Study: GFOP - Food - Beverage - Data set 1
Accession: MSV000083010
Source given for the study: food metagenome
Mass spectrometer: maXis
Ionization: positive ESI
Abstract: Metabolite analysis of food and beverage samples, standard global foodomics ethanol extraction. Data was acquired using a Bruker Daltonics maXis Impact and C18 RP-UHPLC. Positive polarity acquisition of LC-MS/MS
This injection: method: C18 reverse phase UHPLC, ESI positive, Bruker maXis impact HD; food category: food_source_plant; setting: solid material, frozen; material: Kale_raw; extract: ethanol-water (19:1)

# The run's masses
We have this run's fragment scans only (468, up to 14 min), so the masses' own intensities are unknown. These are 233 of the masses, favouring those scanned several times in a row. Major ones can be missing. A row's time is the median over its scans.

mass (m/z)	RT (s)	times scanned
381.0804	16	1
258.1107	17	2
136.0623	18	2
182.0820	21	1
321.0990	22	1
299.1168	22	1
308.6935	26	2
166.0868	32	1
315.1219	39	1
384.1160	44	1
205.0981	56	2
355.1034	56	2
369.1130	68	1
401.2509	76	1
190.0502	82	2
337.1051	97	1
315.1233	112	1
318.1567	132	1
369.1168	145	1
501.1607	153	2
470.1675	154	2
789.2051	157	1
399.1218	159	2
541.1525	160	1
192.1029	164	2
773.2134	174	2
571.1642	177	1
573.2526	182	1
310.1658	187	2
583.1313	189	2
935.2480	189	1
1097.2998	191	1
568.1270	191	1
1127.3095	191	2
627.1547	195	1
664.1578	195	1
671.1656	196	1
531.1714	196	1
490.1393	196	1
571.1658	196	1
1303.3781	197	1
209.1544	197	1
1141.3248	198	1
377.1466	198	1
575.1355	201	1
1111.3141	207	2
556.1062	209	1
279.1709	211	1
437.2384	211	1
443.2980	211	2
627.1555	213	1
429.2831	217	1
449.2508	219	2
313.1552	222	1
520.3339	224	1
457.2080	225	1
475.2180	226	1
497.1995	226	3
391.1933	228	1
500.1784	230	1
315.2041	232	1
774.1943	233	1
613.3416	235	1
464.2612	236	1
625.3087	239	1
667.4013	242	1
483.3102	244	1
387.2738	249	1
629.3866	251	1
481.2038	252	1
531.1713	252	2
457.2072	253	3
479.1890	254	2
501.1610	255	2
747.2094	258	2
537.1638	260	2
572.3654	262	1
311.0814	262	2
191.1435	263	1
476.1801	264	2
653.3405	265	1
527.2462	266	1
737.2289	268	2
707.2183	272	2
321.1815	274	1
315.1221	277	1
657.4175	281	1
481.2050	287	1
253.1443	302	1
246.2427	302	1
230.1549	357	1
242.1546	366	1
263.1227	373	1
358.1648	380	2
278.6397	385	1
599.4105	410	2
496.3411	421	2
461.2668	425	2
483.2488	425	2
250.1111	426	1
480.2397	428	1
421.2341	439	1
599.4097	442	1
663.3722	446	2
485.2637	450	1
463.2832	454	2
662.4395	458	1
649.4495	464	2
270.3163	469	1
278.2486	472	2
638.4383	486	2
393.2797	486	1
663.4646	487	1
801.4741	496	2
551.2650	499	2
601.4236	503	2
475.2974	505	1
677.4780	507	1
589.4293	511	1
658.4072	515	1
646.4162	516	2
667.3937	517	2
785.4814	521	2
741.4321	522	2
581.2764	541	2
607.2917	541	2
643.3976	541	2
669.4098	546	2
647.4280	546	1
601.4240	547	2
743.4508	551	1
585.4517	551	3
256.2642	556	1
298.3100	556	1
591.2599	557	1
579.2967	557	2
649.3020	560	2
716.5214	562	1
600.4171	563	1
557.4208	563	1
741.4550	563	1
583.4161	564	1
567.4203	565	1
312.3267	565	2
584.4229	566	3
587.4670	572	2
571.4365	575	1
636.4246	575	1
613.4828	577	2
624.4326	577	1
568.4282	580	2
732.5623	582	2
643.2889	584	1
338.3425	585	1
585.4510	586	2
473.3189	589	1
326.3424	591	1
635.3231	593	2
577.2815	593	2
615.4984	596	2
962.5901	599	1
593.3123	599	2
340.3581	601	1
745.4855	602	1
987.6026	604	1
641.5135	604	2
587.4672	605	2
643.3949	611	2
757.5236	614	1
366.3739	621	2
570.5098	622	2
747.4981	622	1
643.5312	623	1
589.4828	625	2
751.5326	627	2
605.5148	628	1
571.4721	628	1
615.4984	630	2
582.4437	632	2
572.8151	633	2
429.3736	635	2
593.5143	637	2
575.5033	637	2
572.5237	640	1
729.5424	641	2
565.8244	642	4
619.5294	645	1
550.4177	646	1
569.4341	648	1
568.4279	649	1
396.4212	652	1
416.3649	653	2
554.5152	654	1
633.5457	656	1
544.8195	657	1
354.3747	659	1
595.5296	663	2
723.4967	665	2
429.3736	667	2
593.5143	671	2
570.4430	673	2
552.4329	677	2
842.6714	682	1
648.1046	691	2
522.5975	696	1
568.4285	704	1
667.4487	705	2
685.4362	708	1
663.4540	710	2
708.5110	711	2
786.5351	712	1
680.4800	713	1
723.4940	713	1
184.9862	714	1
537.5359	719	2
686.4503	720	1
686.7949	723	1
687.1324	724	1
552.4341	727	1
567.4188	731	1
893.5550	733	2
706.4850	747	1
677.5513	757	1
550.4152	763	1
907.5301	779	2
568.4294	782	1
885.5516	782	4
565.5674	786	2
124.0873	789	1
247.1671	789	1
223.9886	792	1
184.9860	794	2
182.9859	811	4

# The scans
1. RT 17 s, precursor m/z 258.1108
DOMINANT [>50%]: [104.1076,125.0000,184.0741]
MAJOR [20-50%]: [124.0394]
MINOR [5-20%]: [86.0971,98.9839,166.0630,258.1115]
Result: Putatively Glycero-3-phosphocholine (C8H20NO6P, [M+H]+): C[N+](C)(C)CCOP(=O)([O-])OCC(O)CO.
Annotated peaks:
  m/z 86.0971 C5H12N+
  m/z 98.9839 H4O4P+
  m/z 104.1076 C5H14NO+ choline
  m/z 125.0000 C2H6O4P+
  m/z 166.0630 C5H13NO3P+ from *P(=O)([O-])OCC[N+](C)(C)C
  m/z 184.0741 C5H15NO4P+ phosphocholine head group
  m/z 258.1115 C8H21NO6P+ (precursor)

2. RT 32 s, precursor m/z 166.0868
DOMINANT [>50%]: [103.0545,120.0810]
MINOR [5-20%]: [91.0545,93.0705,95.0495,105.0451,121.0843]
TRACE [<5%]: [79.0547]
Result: C9H11NO2, seen as [M+H]+. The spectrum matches Phenylalanine, O=C(O)C(N)Cc1ccccc1 (MSI level 2). Belongs to Organic acids and derivatives / Carboxylic acids and derivatives.
Annotated peaks:
  m/z 79.0547 C6H7+ from *c1ccccc1
  m/z 91.0545 C7H7+ benzyl/tropylium
  m/z 93.0705 C7H9+ from *Cc1ccccc1
  m/z 95.0495 C6H7O+ (loss of C3H5NO)
  m/z 103.0545 C8H7+ (loss of CH5NO2)
  m/z 120.0810 C8H10N+ phenylalanine immonium

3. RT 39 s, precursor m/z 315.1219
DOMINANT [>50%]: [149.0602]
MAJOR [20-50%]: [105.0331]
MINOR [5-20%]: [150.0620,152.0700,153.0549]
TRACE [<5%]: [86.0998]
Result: [M+H]+ of C18H18O5; best candidate, uncertain: Diethylene glycol dibenzoate, O=C(OCCOCCOC(=O)c1ccccc1)c1ccccc1. Estimated probability 0.67.
Structure candidates for C18H18O5 [M+H]+, most likely first:
  67% Diethylene glycol dibenzoate, O=C(OCCOCCOC(=O)c1ccccc1)c1ccccc1
  33% none of these
Annotated peaks:
  m/z 105.0331 C7H5O+
  m/z 149.0602 C9H9O2+
  m/z 153.0549 C8H9O3+

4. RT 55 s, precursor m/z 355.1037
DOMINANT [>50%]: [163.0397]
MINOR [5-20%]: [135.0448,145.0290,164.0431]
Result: [M+H]+ of Chlorogenic Acid (C16H18O9); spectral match. O=C(C=Cc1ccc(O)c(O)c1)OC1CC(O)(C(=O)O)CC(O)C1O Alternative with the same formula: Cryptochlorogenic acid (O=C(C=Cc1ccc(O)c(O)c1)OC1C(O)CC(O)(C(=O)O)CC1O).
Annotated peaks:
  m/z 135.0448 C8H7O2+
  m/z 145.0290 C9H5O2+
  m/z 163.0397 C9H7O3+

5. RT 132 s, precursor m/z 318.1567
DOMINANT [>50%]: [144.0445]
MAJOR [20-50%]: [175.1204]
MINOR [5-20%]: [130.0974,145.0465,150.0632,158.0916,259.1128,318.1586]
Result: [M+H]+ of C15H19N5O3; best candidate, uncertain: N-(1H-indolyl-3-carbonyl)-arginine (2), N=C(N)NCCCC(NC(=O)c1c[nH]c2ccccc12)C(=O)O. Estimated probability 0.54.
Structure candidates for C15H19N5O3 [M+H]+, most likely first:
  54% N-(1H-indolyl-3-carbonyl)-arginine (2), N=C(N)NCCCC(NC(=O)c1c[nH]c2ccccc12)C(=O)O
  46% none of these
Annotated peaks:
  m/z 130.0974 C5H12N3O+
  m/z 144.0445 C9H6NO+
  m/z 175.1204 C6H15N4O2+
  m/z 318.1586 C15H20N5O3+ (precursor)

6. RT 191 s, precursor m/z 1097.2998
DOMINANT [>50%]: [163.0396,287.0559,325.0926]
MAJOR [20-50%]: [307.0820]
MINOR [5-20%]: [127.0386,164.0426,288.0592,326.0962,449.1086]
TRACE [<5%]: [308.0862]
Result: Tentatively O=C(C=Cc1ccc(O)c(O)c1)OC1C(OC2C(Oc3c(-c4ccc(O)cc4)oc4cc(OC5OC(CO)C(OC6OC(CO)C(O)C(O)C6O)C(O)C5O)cc(O)c4c3=O)OC(CO)C(O)C2O)OC(CO)C(O)C1O or a related isomer (C48H56O29, [M+H]+). Estimated probability 0.52.
Annotated peaks:
  m/z 127.0386 C6H7O3+
  m/z 163.0396 C9H7O3+
  m/z 287.0559 C15H11O6+
  m/z 307.0820 C15H15O7+
  m/z 325.0926 C15H17O8+
  m/z 449.1086 C21H21O11+

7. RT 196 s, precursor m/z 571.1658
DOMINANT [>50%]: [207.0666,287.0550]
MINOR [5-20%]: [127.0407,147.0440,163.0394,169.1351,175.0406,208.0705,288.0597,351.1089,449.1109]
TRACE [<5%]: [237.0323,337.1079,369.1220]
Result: Tentatively Sibiricose A6, COc1cc(C=CC(=O)OC2C(O)C(CO)OC2(CO)OC2OC(CO)C(O)C(O)C2O)cc(OC)c1O or a related isomer (C23H32O15, [M+Na]+). This scan alone may not settle the call. Estimated probability 0.61.
Annotated peaks:
  m/z 147.0440 C9H7O2+
  m/z 163.0394 C9H7O3+
  m/z 207.0666 C11H11O4+
  m/z 337.1079 C20H17O5+
  m/z 351.1089 C17H19O8+
  m/z 449.1109 C21H21O11+

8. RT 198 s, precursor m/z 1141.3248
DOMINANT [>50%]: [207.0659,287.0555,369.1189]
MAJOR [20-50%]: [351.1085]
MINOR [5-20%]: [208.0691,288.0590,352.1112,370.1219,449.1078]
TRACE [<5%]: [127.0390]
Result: Tentatively COc1cc(C=CC(=O)OC2C(OC3C(Oc4c(-c5ccc(O)cc5)oc5cc(OC6OC(CO)C(OC7OC(CO)C(O)C(O)C7O)C(O)C6O)cc(O)c5c4=O)OC(CO)C(O)C3O)OC(CO)C(O)C2O)cc(OC)c1O or a related isomer (C50H60O30, [M+H]+). Estimated probability 0.50.
Annotated peaks:
  m/z 127.0390 C6H7O3+
  m/z 207.0659 C11H11O4+
  m/z 287.0555 C15H11O6+
  m/z 351.1085 C17H19O8+
  m/z 369.1189 C17H21O9+
  m/z 449.1078 C21H21O11+

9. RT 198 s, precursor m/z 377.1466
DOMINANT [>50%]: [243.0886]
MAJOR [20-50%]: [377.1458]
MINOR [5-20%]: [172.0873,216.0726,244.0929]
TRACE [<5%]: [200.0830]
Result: [M+H]+ of Riboflavin (C17H20N4O6); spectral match. O=c1[nH]c(=O)nc2n(CC(O)C(O)C(O)CO)c3cc(C)c(C)cc3nc1-2 Stereochemistry is not determined. Class: Organoheterocyclic compounds > Pteridines and derivatives.
Annotated peaks:
  m/z 172.0873 C10H10N3+
  m/z 200.0830 C11H10N3O+
  m/z 243.0886 C12H11N4O2+ from *n1c2nc(=O)[nH]c(=O)c-2nc2cc(C)c(C)cc21
  m/z 377.1458 C17H21N4O6+ (precursor)

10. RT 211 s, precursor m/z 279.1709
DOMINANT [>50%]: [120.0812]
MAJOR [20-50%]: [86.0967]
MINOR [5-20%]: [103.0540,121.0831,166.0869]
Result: Tentatively H-Phe-Leu-OH, CC(C)CC(NC(=O)C(N)Cc1ccccc1)C(=O)O or a related isomer (C15H22N2O3, [M+H]+). Estimated probability 0.55. Class: Carboxylic acids and derivatives.
Annotated peaks:
  m/z 86.0967 C5H12N+
  m/z 103.0540 C8H7+
  m/z 120.0812 C8H10N+
  m/z 166.0869 C9H12NO2+

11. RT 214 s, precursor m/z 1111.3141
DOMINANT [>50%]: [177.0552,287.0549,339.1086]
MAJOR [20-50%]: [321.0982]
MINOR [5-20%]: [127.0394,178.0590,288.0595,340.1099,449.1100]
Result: COc1cc(C=CC(=O)OC2C(OC3C(Oc4c(-c5ccc(O)cc5)oc5cc(OC6OC(CO)C(OC7OC(CO)C(O)C(O)C7O)C(O)C6O)cc(O)c5c4=O)OC(CO)C(O)C3O)OC(CO)C(O)C2O)ccc1O or a close isomer (C49H58O29, [M+H]+). Estimated probability 0.95.
Annotated peaks:
  m/z 127.0394 C6H7O3+
  m/z 177.0552 C10H9O3+
  m/z 287.0549 C15H11O6+
  m/z 321.0982 C16H17O7+
  m/z 339.1086 C16H19O8+
  m/z 449.1100 C21H21O11+

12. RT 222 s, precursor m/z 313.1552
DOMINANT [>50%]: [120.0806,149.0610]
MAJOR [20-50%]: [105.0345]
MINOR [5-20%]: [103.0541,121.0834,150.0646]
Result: Tentatively Phe-Phe, NC(Cc1ccccc1)C(=O)NC(Cc1ccccc1)C(=O)O or a related isomer (C18H20N2O3, [M+H]+). Estimated probability 0.64. Class: Carboxylic acids and derivatives.
Annotated peaks:
  m/z 103.0541 C8H7+
  m/z 105.0345 C7H5O+
  m/z 120.0806 C8H10N+
  m/z 149.0610 C9H9O2+

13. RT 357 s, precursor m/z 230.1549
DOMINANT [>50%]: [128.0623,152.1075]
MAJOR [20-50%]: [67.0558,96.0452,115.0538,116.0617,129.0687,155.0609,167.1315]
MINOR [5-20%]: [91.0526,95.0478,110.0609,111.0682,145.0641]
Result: Probably FA 11:6 amide of isobutylamine, C15H19NO, as [M+H]+. Estimated probability 0.77.
Annotated peaks:
  m/z 96.0452 C5H6NO+
  m/z 110.0609 C6H8NO+
  m/z 115.0538 C9H7+
  m/z 116.0617 C9H8+•
  m/z 128.0623 C10H8+•
  m/z 152.1075 C9H14NO+ (loss of C6H6)

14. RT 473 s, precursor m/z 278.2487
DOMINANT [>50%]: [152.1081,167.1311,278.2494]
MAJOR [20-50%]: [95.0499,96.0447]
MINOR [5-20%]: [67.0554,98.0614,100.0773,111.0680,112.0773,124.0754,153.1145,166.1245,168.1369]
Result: Probably FA 14:3 amide of isobutylamine, C18H31NO, as [M+H]+. Estimated probability 0.71.
Annotated peaks:
  m/z 67.0554 C5H7+
  m/z 95.0499 C6H7O+
  m/z 96.0447 C5H6NO+
  m/z 124.0754 C7H10NO+
  m/z 152.1081 C9H14NO+
  m/z 278.2494 C18H32NO+ (precursor)

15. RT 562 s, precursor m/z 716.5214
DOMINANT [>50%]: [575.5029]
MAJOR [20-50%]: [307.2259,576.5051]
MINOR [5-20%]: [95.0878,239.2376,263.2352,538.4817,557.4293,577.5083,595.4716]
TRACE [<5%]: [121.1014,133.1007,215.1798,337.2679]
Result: Level 3: PE 34:2 | C39H74NO8P | [M+H]+.
Annotated peaks:
  m/z 121.1014 C9H13+
  m/z 133.1007 C10H13+
  m/z 215.1798 C16H23+
  m/z 239.2376 C16H31O+
  m/z 307.2259 C19H31O3+
  m/z 538.4817 C33H64NO4+
  m/z 575.5029 C37H67O4+
  m/z 595.4716 C32H68O7P+

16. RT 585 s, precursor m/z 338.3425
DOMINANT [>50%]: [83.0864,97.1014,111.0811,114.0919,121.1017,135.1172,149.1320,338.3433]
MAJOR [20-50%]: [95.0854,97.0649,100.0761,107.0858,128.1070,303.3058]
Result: [M+H]+ of FA 22:1 amide, C22H43NO; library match, given at the level the spectrum supports. Class: fatty acid amide.
Annotated peaks:
  m/z 83.0864 C6H11+
  m/z 95.0854 C7H11+
  m/z 97.0649 C6H9O+
  m/z 97.1014 C7H13+
  m/z 100.0761 C5H10NO+
  m/z 107.0858 C8H11+
  m/z 111.0811 C7H11O+
  m/z 114.0919 C6H12NO+
  m/z 121.1017 C9H13+
  m/z 128.1070 C7H14NO+
  m/z 135.1172 C10H15+
  m/z 149.1320 C11H17+
  m/z 303.3058 C22H39+ (loss of H2O + NH3)
  m/z 338.3433 C22H44NO+ (precursor)

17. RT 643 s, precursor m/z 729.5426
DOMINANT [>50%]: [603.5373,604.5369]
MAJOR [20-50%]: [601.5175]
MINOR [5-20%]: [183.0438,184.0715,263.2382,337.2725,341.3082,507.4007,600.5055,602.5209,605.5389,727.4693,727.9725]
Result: Tentatively CCCCCC=CCC=CCCCCCCCC(=O)OC(COC(=O)CCCCCCCCCCCCCCCCC)COP(=O)(O)OCC or a related isomer (C41H77O8P, [M+H]+). Estimated probability 0.62.
Annotated peaks:
  m/z 183.0438 C12H7O2+
  m/z 263.2382 C18H31O+
  m/z 601.5175 C39H69O4+
  m/z 603.5373 C39H71O4+

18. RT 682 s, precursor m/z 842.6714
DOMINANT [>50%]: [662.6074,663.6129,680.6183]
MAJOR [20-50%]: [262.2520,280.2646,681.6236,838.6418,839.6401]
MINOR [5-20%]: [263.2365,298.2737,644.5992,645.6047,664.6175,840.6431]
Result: A weak lead: HexCer 42:2;O4, C48H91NO10, [M+H]+. Estimated probability 0.63.
Annotated peaks:
  m/z 263.2365 C18H31O+
  m/z 280.2646 C18H34NO+
  m/z 298.2737 C18H36NO2+
  m/z 644.5992 C42H78NO3+
  m/z 645.6047 C39H81O6+
  m/z 662.6074 C42H80NO4+
  m/z 663.6129 C46H79O2+
  m/z 680.6183 C42H82NO5+

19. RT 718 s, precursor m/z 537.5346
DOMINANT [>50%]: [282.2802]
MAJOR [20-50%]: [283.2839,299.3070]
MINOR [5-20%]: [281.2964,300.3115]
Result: Tentatively N-[2-(hexadecanoylamino)ethyl]hexadecanamide, CCCCCCCCCCCCCCCC(=O)NCCNC(=O)CCCCCCCCCCCCCCC or a related isomer (C34H68N2O2, [M+H]+). Estimated probability 0.68. Class: Fatty Acyls.
Annotated peaks:
  m/z 281.2964 C18H37N2+
  m/z 282.2802 C18H36NO+
  m/z 299.3070 C18H39N2O+

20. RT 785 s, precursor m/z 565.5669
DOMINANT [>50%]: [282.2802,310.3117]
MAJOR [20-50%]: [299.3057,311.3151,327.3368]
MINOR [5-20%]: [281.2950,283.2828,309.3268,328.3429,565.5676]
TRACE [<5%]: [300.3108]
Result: Tentatively N-[2-(hexadecanoylamino)ethyl]octadecanamide, CCCCCCCCCCCCCCCCCC(=O)NCCNC(=O)CCCCCCCCCCCCCCC or a related isomer (C36H72N2O2, [M+H]+). Estimated probability 0.64. Class: Fatty Acyls.
Annotated peaks:
  m/z 281.2950 C18H37N2+
  m/z 282.2802 C18H36NO+
  m/z 299.3057 C18H39N2O+
  m/z 309.3268 C20H41N2+
  m/z 310.3117 C20H40NO+
  m/z 327.3368 C20H43N2O+
  m/z 565.5676 C36H73N2O2+ (precursor)

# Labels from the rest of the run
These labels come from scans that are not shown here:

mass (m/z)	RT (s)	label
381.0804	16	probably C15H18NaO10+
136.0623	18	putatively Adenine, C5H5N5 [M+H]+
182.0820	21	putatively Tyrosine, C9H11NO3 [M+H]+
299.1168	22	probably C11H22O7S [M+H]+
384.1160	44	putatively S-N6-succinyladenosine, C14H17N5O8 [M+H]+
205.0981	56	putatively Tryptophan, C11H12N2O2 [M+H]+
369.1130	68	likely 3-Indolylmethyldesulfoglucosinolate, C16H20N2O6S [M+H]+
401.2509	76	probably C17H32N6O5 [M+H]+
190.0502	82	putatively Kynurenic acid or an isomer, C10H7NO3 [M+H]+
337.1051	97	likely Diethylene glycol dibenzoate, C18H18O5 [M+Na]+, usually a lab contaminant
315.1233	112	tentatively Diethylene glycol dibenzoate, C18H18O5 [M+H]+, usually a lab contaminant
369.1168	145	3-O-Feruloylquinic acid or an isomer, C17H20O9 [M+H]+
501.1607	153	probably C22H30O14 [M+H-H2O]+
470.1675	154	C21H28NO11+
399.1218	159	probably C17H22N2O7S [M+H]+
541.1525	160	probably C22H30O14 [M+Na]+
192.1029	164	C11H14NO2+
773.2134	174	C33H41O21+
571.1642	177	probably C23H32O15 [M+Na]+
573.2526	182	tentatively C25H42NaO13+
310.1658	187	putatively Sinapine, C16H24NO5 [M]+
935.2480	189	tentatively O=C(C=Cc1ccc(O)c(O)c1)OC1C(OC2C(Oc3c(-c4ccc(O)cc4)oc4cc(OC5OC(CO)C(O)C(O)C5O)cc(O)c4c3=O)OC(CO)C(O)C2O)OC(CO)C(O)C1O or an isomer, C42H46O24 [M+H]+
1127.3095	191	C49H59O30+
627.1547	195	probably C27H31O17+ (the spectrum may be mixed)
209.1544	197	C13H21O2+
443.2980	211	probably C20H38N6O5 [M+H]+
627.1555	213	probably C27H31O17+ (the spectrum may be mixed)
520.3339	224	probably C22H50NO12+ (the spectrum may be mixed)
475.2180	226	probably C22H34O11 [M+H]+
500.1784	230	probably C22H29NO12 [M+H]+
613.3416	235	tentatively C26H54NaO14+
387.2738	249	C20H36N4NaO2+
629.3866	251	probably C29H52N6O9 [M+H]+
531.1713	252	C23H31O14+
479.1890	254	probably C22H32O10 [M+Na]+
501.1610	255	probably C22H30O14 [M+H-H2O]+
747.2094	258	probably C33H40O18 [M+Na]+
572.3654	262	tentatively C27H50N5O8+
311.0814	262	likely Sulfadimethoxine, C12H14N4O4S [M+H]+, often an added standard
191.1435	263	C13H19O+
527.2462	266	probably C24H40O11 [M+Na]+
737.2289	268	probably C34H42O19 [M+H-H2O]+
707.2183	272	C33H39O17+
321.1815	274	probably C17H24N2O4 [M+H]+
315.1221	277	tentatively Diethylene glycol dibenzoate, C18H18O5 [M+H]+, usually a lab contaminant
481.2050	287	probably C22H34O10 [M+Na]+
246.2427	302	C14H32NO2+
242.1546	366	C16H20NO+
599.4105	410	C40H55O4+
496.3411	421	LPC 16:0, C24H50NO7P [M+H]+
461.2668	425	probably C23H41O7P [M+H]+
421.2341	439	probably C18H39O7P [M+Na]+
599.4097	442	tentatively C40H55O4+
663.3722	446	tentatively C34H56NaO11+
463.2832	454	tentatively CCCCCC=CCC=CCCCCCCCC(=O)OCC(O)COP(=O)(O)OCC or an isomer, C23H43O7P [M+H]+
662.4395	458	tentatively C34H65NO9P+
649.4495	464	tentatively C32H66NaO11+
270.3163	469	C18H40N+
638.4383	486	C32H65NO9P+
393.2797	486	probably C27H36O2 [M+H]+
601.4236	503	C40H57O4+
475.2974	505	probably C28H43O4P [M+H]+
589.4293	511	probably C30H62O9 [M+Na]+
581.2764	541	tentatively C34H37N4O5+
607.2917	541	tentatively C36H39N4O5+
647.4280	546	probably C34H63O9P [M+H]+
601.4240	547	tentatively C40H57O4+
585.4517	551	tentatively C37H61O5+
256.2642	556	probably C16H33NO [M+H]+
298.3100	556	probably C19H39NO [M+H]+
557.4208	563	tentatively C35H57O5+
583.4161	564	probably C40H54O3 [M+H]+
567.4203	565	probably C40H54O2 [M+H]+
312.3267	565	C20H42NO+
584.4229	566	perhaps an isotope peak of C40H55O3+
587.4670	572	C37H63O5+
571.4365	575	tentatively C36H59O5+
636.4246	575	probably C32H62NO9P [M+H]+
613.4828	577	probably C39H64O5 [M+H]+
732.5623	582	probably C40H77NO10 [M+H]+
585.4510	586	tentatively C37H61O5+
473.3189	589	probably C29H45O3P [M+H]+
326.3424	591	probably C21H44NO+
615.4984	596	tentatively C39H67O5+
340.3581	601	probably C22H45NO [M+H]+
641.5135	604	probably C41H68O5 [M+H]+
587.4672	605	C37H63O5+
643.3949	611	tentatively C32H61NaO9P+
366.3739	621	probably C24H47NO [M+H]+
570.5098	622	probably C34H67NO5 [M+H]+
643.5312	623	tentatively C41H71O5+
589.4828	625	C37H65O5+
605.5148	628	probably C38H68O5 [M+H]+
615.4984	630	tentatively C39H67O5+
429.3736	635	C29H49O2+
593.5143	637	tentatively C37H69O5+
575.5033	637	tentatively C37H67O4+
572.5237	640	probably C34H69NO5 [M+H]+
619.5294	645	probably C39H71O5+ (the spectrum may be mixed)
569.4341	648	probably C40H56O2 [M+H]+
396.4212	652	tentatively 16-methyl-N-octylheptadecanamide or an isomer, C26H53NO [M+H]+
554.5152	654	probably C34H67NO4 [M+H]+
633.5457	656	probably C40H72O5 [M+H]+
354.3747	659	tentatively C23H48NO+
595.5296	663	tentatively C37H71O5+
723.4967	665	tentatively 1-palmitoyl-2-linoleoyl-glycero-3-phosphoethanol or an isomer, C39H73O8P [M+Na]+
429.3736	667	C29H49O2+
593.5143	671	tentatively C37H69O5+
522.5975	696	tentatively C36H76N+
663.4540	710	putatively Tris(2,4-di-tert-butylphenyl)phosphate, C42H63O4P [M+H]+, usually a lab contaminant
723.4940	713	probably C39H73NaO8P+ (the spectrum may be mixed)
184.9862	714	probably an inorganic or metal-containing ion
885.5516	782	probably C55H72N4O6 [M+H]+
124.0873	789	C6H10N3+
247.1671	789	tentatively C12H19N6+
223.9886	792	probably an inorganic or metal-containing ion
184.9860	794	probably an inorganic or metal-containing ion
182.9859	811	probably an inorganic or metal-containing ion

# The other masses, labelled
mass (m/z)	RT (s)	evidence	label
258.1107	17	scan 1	putatively Glycero-3-phosphocholine, C8H20NO6P [M+H]+
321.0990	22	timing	probably [M+Na]+ of the molecule that gives 299.1168 (C11H22O7S)
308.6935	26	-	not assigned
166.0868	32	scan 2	putatively Phenylalanine, C9H11NO2 [M+H]+
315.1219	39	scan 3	tentatively Diethylene glycol dibenzoate, C18H18O5 [M+H]+, usually a lab contaminant
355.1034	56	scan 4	putatively Chlorogenic Acid or an isomer, C16H18O9 [M+H]+
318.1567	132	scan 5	tentatively N-(1H-indolyl-3-carbonyl)-arginine (2), C15H19N5O3 [M+H]+
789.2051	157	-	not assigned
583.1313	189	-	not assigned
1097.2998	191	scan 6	tentatively O=C(C=Cc1ccc(O)c(O)c1)OC1C(OC2C(Oc3c(-c4ccc(O)cc4)oc4cc(OC5OC(CO)C(OC6OC(CO)C(O)C(O)C6O)C(O)C5O)cc(O)c4c3=O)OC(CO)C(O)C2O)OC(CO)C(O)C1O or an isomer, C48H56O29 [M+H]+
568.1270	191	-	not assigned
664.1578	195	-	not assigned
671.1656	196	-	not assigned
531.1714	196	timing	probably [M+H-H2O]+ of the molecule that gives 571.1658 (tentatively Sibiricose A6 or an isomer)
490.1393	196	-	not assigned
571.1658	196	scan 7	tentatively Sibiricose A6 or an isomer, C23H32O15 [M+Na]+
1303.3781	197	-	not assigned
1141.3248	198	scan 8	tentatively COc1cc(C=CC(=O)OC2C(OC3C(Oc4c(-c5ccc(O)cc5)oc5cc(OC6OC(CO)C(OC7OC(CO)C(O)C(O)C7O)C(O)C6O)cc(O)c5c4=O)OC(CO)C(O)C3O)OC(CO)C(O)C2O)cc(OC)c1O or an isomer, C50H60O30 [M+H]+
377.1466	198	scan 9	putatively Riboflavin, C17H20N4O6 [M+H]+
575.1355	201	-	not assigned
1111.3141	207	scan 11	COc1cc(C=CC(=O)OC2C(OC3C(Oc4c(-c5ccc(O)cc5)oc5cc(OC6OC(CO)C(OC7OC(CO)C(O)C(O)C7O)C(O)C6O)cc(O)c5c4=O)OC(CO)C(O)C3O)OC(CO)C(O)C2O)ccc1O or an isomer, C49H58O29 [M+H]+
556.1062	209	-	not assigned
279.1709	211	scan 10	tentatively H-Phe-Leu-OH or an isomer, C15H22N2O3 [M+H]+
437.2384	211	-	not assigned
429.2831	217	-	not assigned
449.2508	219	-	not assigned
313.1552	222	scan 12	tentatively Phe-Phe or an isomer, C18H20N2O3 [M+H]+
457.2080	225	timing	probably [M+H-H2O]+ of the molecule that gives 475.2180 (C22H34O11)
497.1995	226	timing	probably [M+Na]+ of the molecule that gives 475.2180 (C22H34O11)
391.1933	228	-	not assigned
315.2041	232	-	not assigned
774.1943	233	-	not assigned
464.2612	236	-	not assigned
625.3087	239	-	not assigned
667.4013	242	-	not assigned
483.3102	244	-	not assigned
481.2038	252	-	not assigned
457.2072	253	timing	probably [M+H]+ of the molecule that gives 479.1890 (C22H32O10)
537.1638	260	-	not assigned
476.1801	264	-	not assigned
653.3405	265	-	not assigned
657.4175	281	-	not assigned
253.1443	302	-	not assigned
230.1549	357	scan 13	likely FA 11:6 amide of isobutylamine, C15H19NO [M+H]+
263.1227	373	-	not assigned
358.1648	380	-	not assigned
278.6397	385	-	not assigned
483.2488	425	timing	probably [M+Na]+ of the molecule that gives 461.2668 (C23H41O7P)
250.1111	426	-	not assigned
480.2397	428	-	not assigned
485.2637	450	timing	probably [M+Na]+ of the molecule that gives 463.2832 (tentatively CCCCCC=CCC=CCCCCCCCC(=O)OCC(O)COP(=O)(O)OCC or an isomer)
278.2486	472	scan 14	likely FA 14:3 amide of isobutylamine, C18H31NO [M+H]+
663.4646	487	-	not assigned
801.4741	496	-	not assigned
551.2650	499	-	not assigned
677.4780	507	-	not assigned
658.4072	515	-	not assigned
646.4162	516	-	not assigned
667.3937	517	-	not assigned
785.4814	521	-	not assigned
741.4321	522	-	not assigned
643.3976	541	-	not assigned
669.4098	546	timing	probably [M+Na]+ of the molecule that gives 647.4280 (C34H63O9P)
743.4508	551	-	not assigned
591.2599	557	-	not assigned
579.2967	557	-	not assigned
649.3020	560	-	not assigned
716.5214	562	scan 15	PE 34:2, C39H74NO8P [M+H]+
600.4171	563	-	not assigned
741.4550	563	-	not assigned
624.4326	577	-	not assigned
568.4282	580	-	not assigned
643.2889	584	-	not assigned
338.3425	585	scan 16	putatively FA 22:1 amide, C22H43NO [M+H]+, usually a lab contaminant
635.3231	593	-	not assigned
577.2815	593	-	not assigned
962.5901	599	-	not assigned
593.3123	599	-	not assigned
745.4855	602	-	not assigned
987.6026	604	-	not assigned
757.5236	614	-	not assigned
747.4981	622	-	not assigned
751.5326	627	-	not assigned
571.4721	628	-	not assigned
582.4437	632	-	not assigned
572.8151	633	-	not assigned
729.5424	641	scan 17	tentatively CCCCCC=CCC=CCCCCCCCC(=O)OC(COC(=O)CCCCCCCCCCCCCCCCC)COP(=O)(O)OCC or an isomer, C41H77O8P [M+H]+
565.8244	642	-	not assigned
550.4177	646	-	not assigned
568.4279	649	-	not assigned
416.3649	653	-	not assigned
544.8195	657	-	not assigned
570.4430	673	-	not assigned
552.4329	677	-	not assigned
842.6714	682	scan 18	tentatively HexCer 42:2;O4, C48H91NO10 [M+H]+
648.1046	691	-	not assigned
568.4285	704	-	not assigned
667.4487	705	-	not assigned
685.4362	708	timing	probably [M+Na]+ of the molecule that gives 663.4540 (putatively Tris(2,4-di-tert-butylphenyl)phosphate), usually a lab contaminant
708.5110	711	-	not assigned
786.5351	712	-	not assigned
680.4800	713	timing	probably [M+NH4]+ of the molecule that gives 663.4540 (putatively Tris(2,4-di-tert-butylphenyl)phosphate), usually a lab contaminant
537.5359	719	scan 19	tentatively N-[2-(hexadecanoylamino)ethyl]hexadecanamide or an isomer, C34H68N2O2 [M+H]+, usually a lab contaminant
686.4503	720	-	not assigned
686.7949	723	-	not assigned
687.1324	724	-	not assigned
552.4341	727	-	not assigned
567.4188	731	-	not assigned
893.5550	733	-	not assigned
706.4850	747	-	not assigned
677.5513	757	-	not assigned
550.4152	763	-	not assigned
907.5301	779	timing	probably [M+Na]+ of the molecule that gives 885.5516 (C55H72N4O6)
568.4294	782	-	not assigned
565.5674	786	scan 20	tentatively N-[2-(hexadecanoylamino)ethyl]octadecanamide or an isomer, C36H72N2O2 [M+H]+, usually a lab contaminant

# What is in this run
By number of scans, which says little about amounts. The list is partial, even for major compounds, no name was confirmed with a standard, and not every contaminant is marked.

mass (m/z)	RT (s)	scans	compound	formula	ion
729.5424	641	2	tentatively CCCCCC=CCC=CCCCCCCCC(=O)OC(COC(=O)CCCCCCCCCCCCCCCCC)COP(=O)(O)OCC or an isomer	C41H77O8P	[M+H]+
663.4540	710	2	putatively Tris(2,4-di-tert-butylphenyl)phosphate, usually a lab contaminant	C42H63O4P	[M+H]+
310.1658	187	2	putatively Sinapine	C16H24NO5	[M]+
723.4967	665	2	tentatively 1-palmitoyl-2-linoleoyl-glycero-3-phosphoethanol or an isomer	C39H73O8P	[M+Na]+
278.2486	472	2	likely FA 14:3 amide of isobutylamine	C18H31NO	[M+H]+
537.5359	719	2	tentatively N-[2-(hexadecanoylamino)ethyl]hexadecanamide or an isomer, usually a lab contaminant	C34H68N2O2	[M+H]+
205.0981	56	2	putatively Tryptophan	C11H12N2O2	[M+H]+
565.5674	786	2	tentatively N-[2-(hexadecanoylamino)ethyl]octadecanamide or an isomer, usually a lab contaminant	C36H72N2O2	[M+H]+
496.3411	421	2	LPC 16:0	C24H50NO7P	[M+H]+
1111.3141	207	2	COc1cc(C=CC(=O)OC2C(OC3C(Oc4c(-c5ccc(O)cc5)oc5cc(OC6OC(CO)C(OC7OC(CO)C(O)C(O)C7O)C(O)C6O)cc(O)c5c4=O)OC(CO)C(O)C3O)OC(CO)C(O)C2O)ccc1O or an isomer	C49H58O29	[M+H]+
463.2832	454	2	tentatively CCCCCC=CCC=CCCCCCCCC(=O)OCC(O)COP(=O)(O)OCC or an isomer	C23H43O7P	[M+H]+
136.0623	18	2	putatively Adenine	C5H5N5	[M+H]+
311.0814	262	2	likely Sulfadimethoxine, often an added standard	C12H14N4O4S	[M+H]+
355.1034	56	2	putatively Chlorogenic Acid or an isomer	C16H18O9	[M+H]+
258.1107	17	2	putatively Glycero-3-phosphocholine	C8H20NO6P	[M+H]+
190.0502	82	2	putatively Kynurenic acid or an isomer	C10H7NO3	[M+H]+
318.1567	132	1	tentatively N-(1H-indolyl-3-carbonyl)-arginine (2)	C15H19N5O3	[M+H]+
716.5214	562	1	PE 34:2	C39H74NO8P	[M+H]+
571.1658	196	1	tentatively Sibiricose A6 or an isomer	C23H32O15	[M+Na]+
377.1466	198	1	putatively Riboflavin	C17H20N4O6	[M+H]+
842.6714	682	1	tentatively HexCer 42:2;O4	C48H91NO10	[M+H]+
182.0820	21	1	putatively Tyrosine	C9H11NO3	[M+H]+
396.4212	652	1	tentatively 16-methyl-N-octylheptadecanamide or an isomer	C26H53NO	[M+H]+
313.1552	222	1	tentatively Phe-Phe or an isomer	C18H20N2O3	[M+H]+
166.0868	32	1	putatively Phenylalanine	C9H11NO2	[M+H]+
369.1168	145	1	3-O-Feruloylquinic acid or an isomer	C17H20O9	[M+H]+
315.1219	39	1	tentatively Diethylene glycol dibenzoate, usually a lab contaminant	C18H18O5	[M+H]+
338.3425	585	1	putatively FA 22:1 amide, usually a lab contaminant	C22H43NO	[M+H]+
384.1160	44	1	putatively S-N6-succinyladenosine	C14H17N5O8	[M+H]+
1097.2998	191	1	tentatively O=C(C=Cc1ccc(O)c(O)c1)OC1C(OC2C(Oc3c(-c4ccc(O)cc4)oc4cc(OC5OC(CO)C(OC6OC(CO)C(O)C(O)C6O)C(O)C5O)cc(O)c4c3=O)OC(CO)C(O)C2O)OC(CO)C(O)C1O or an isomer	C48H56O29	[M+H]+
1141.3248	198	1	tentatively COc1cc(C=CC(=O)OC2C(OC3C(Oc4c(-c5ccc(O)cc5)oc5cc(OC6OC(CO)C(OC7OC(CO)C(O)C(O)C7O)C(O)C6O)cc(O)c5c4=O)OC(CO)C(O)C3O)OC(CO)C(O)C2O)cc(OC)c1O or an isomer	C50H60O30	[M+H]+
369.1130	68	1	likely 3-Indolylmethyldesulfoglucosinolate	C16H20N2O6S	[M+H]+
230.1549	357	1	likely FA 11:6 amide of isobutylamine	C15H19NO	[M+H]+
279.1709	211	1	tentatively H-Phe-Leu-OH or an isomer	C15H22N2O3	[M+H]+
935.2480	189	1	tentatively O=C(C=Cc1ccc(O)c(O)c1)OC1C(OC2C(Oc3c(-c4ccc(O)cc4)oc4cc(OC5OC(CO)C(O)C(O)C5O)cc(O)c4c3=O)OC(CO)C(O)C2O)OC(CO)C(O)C1O or an isomer	C42H46O24	[M+H]+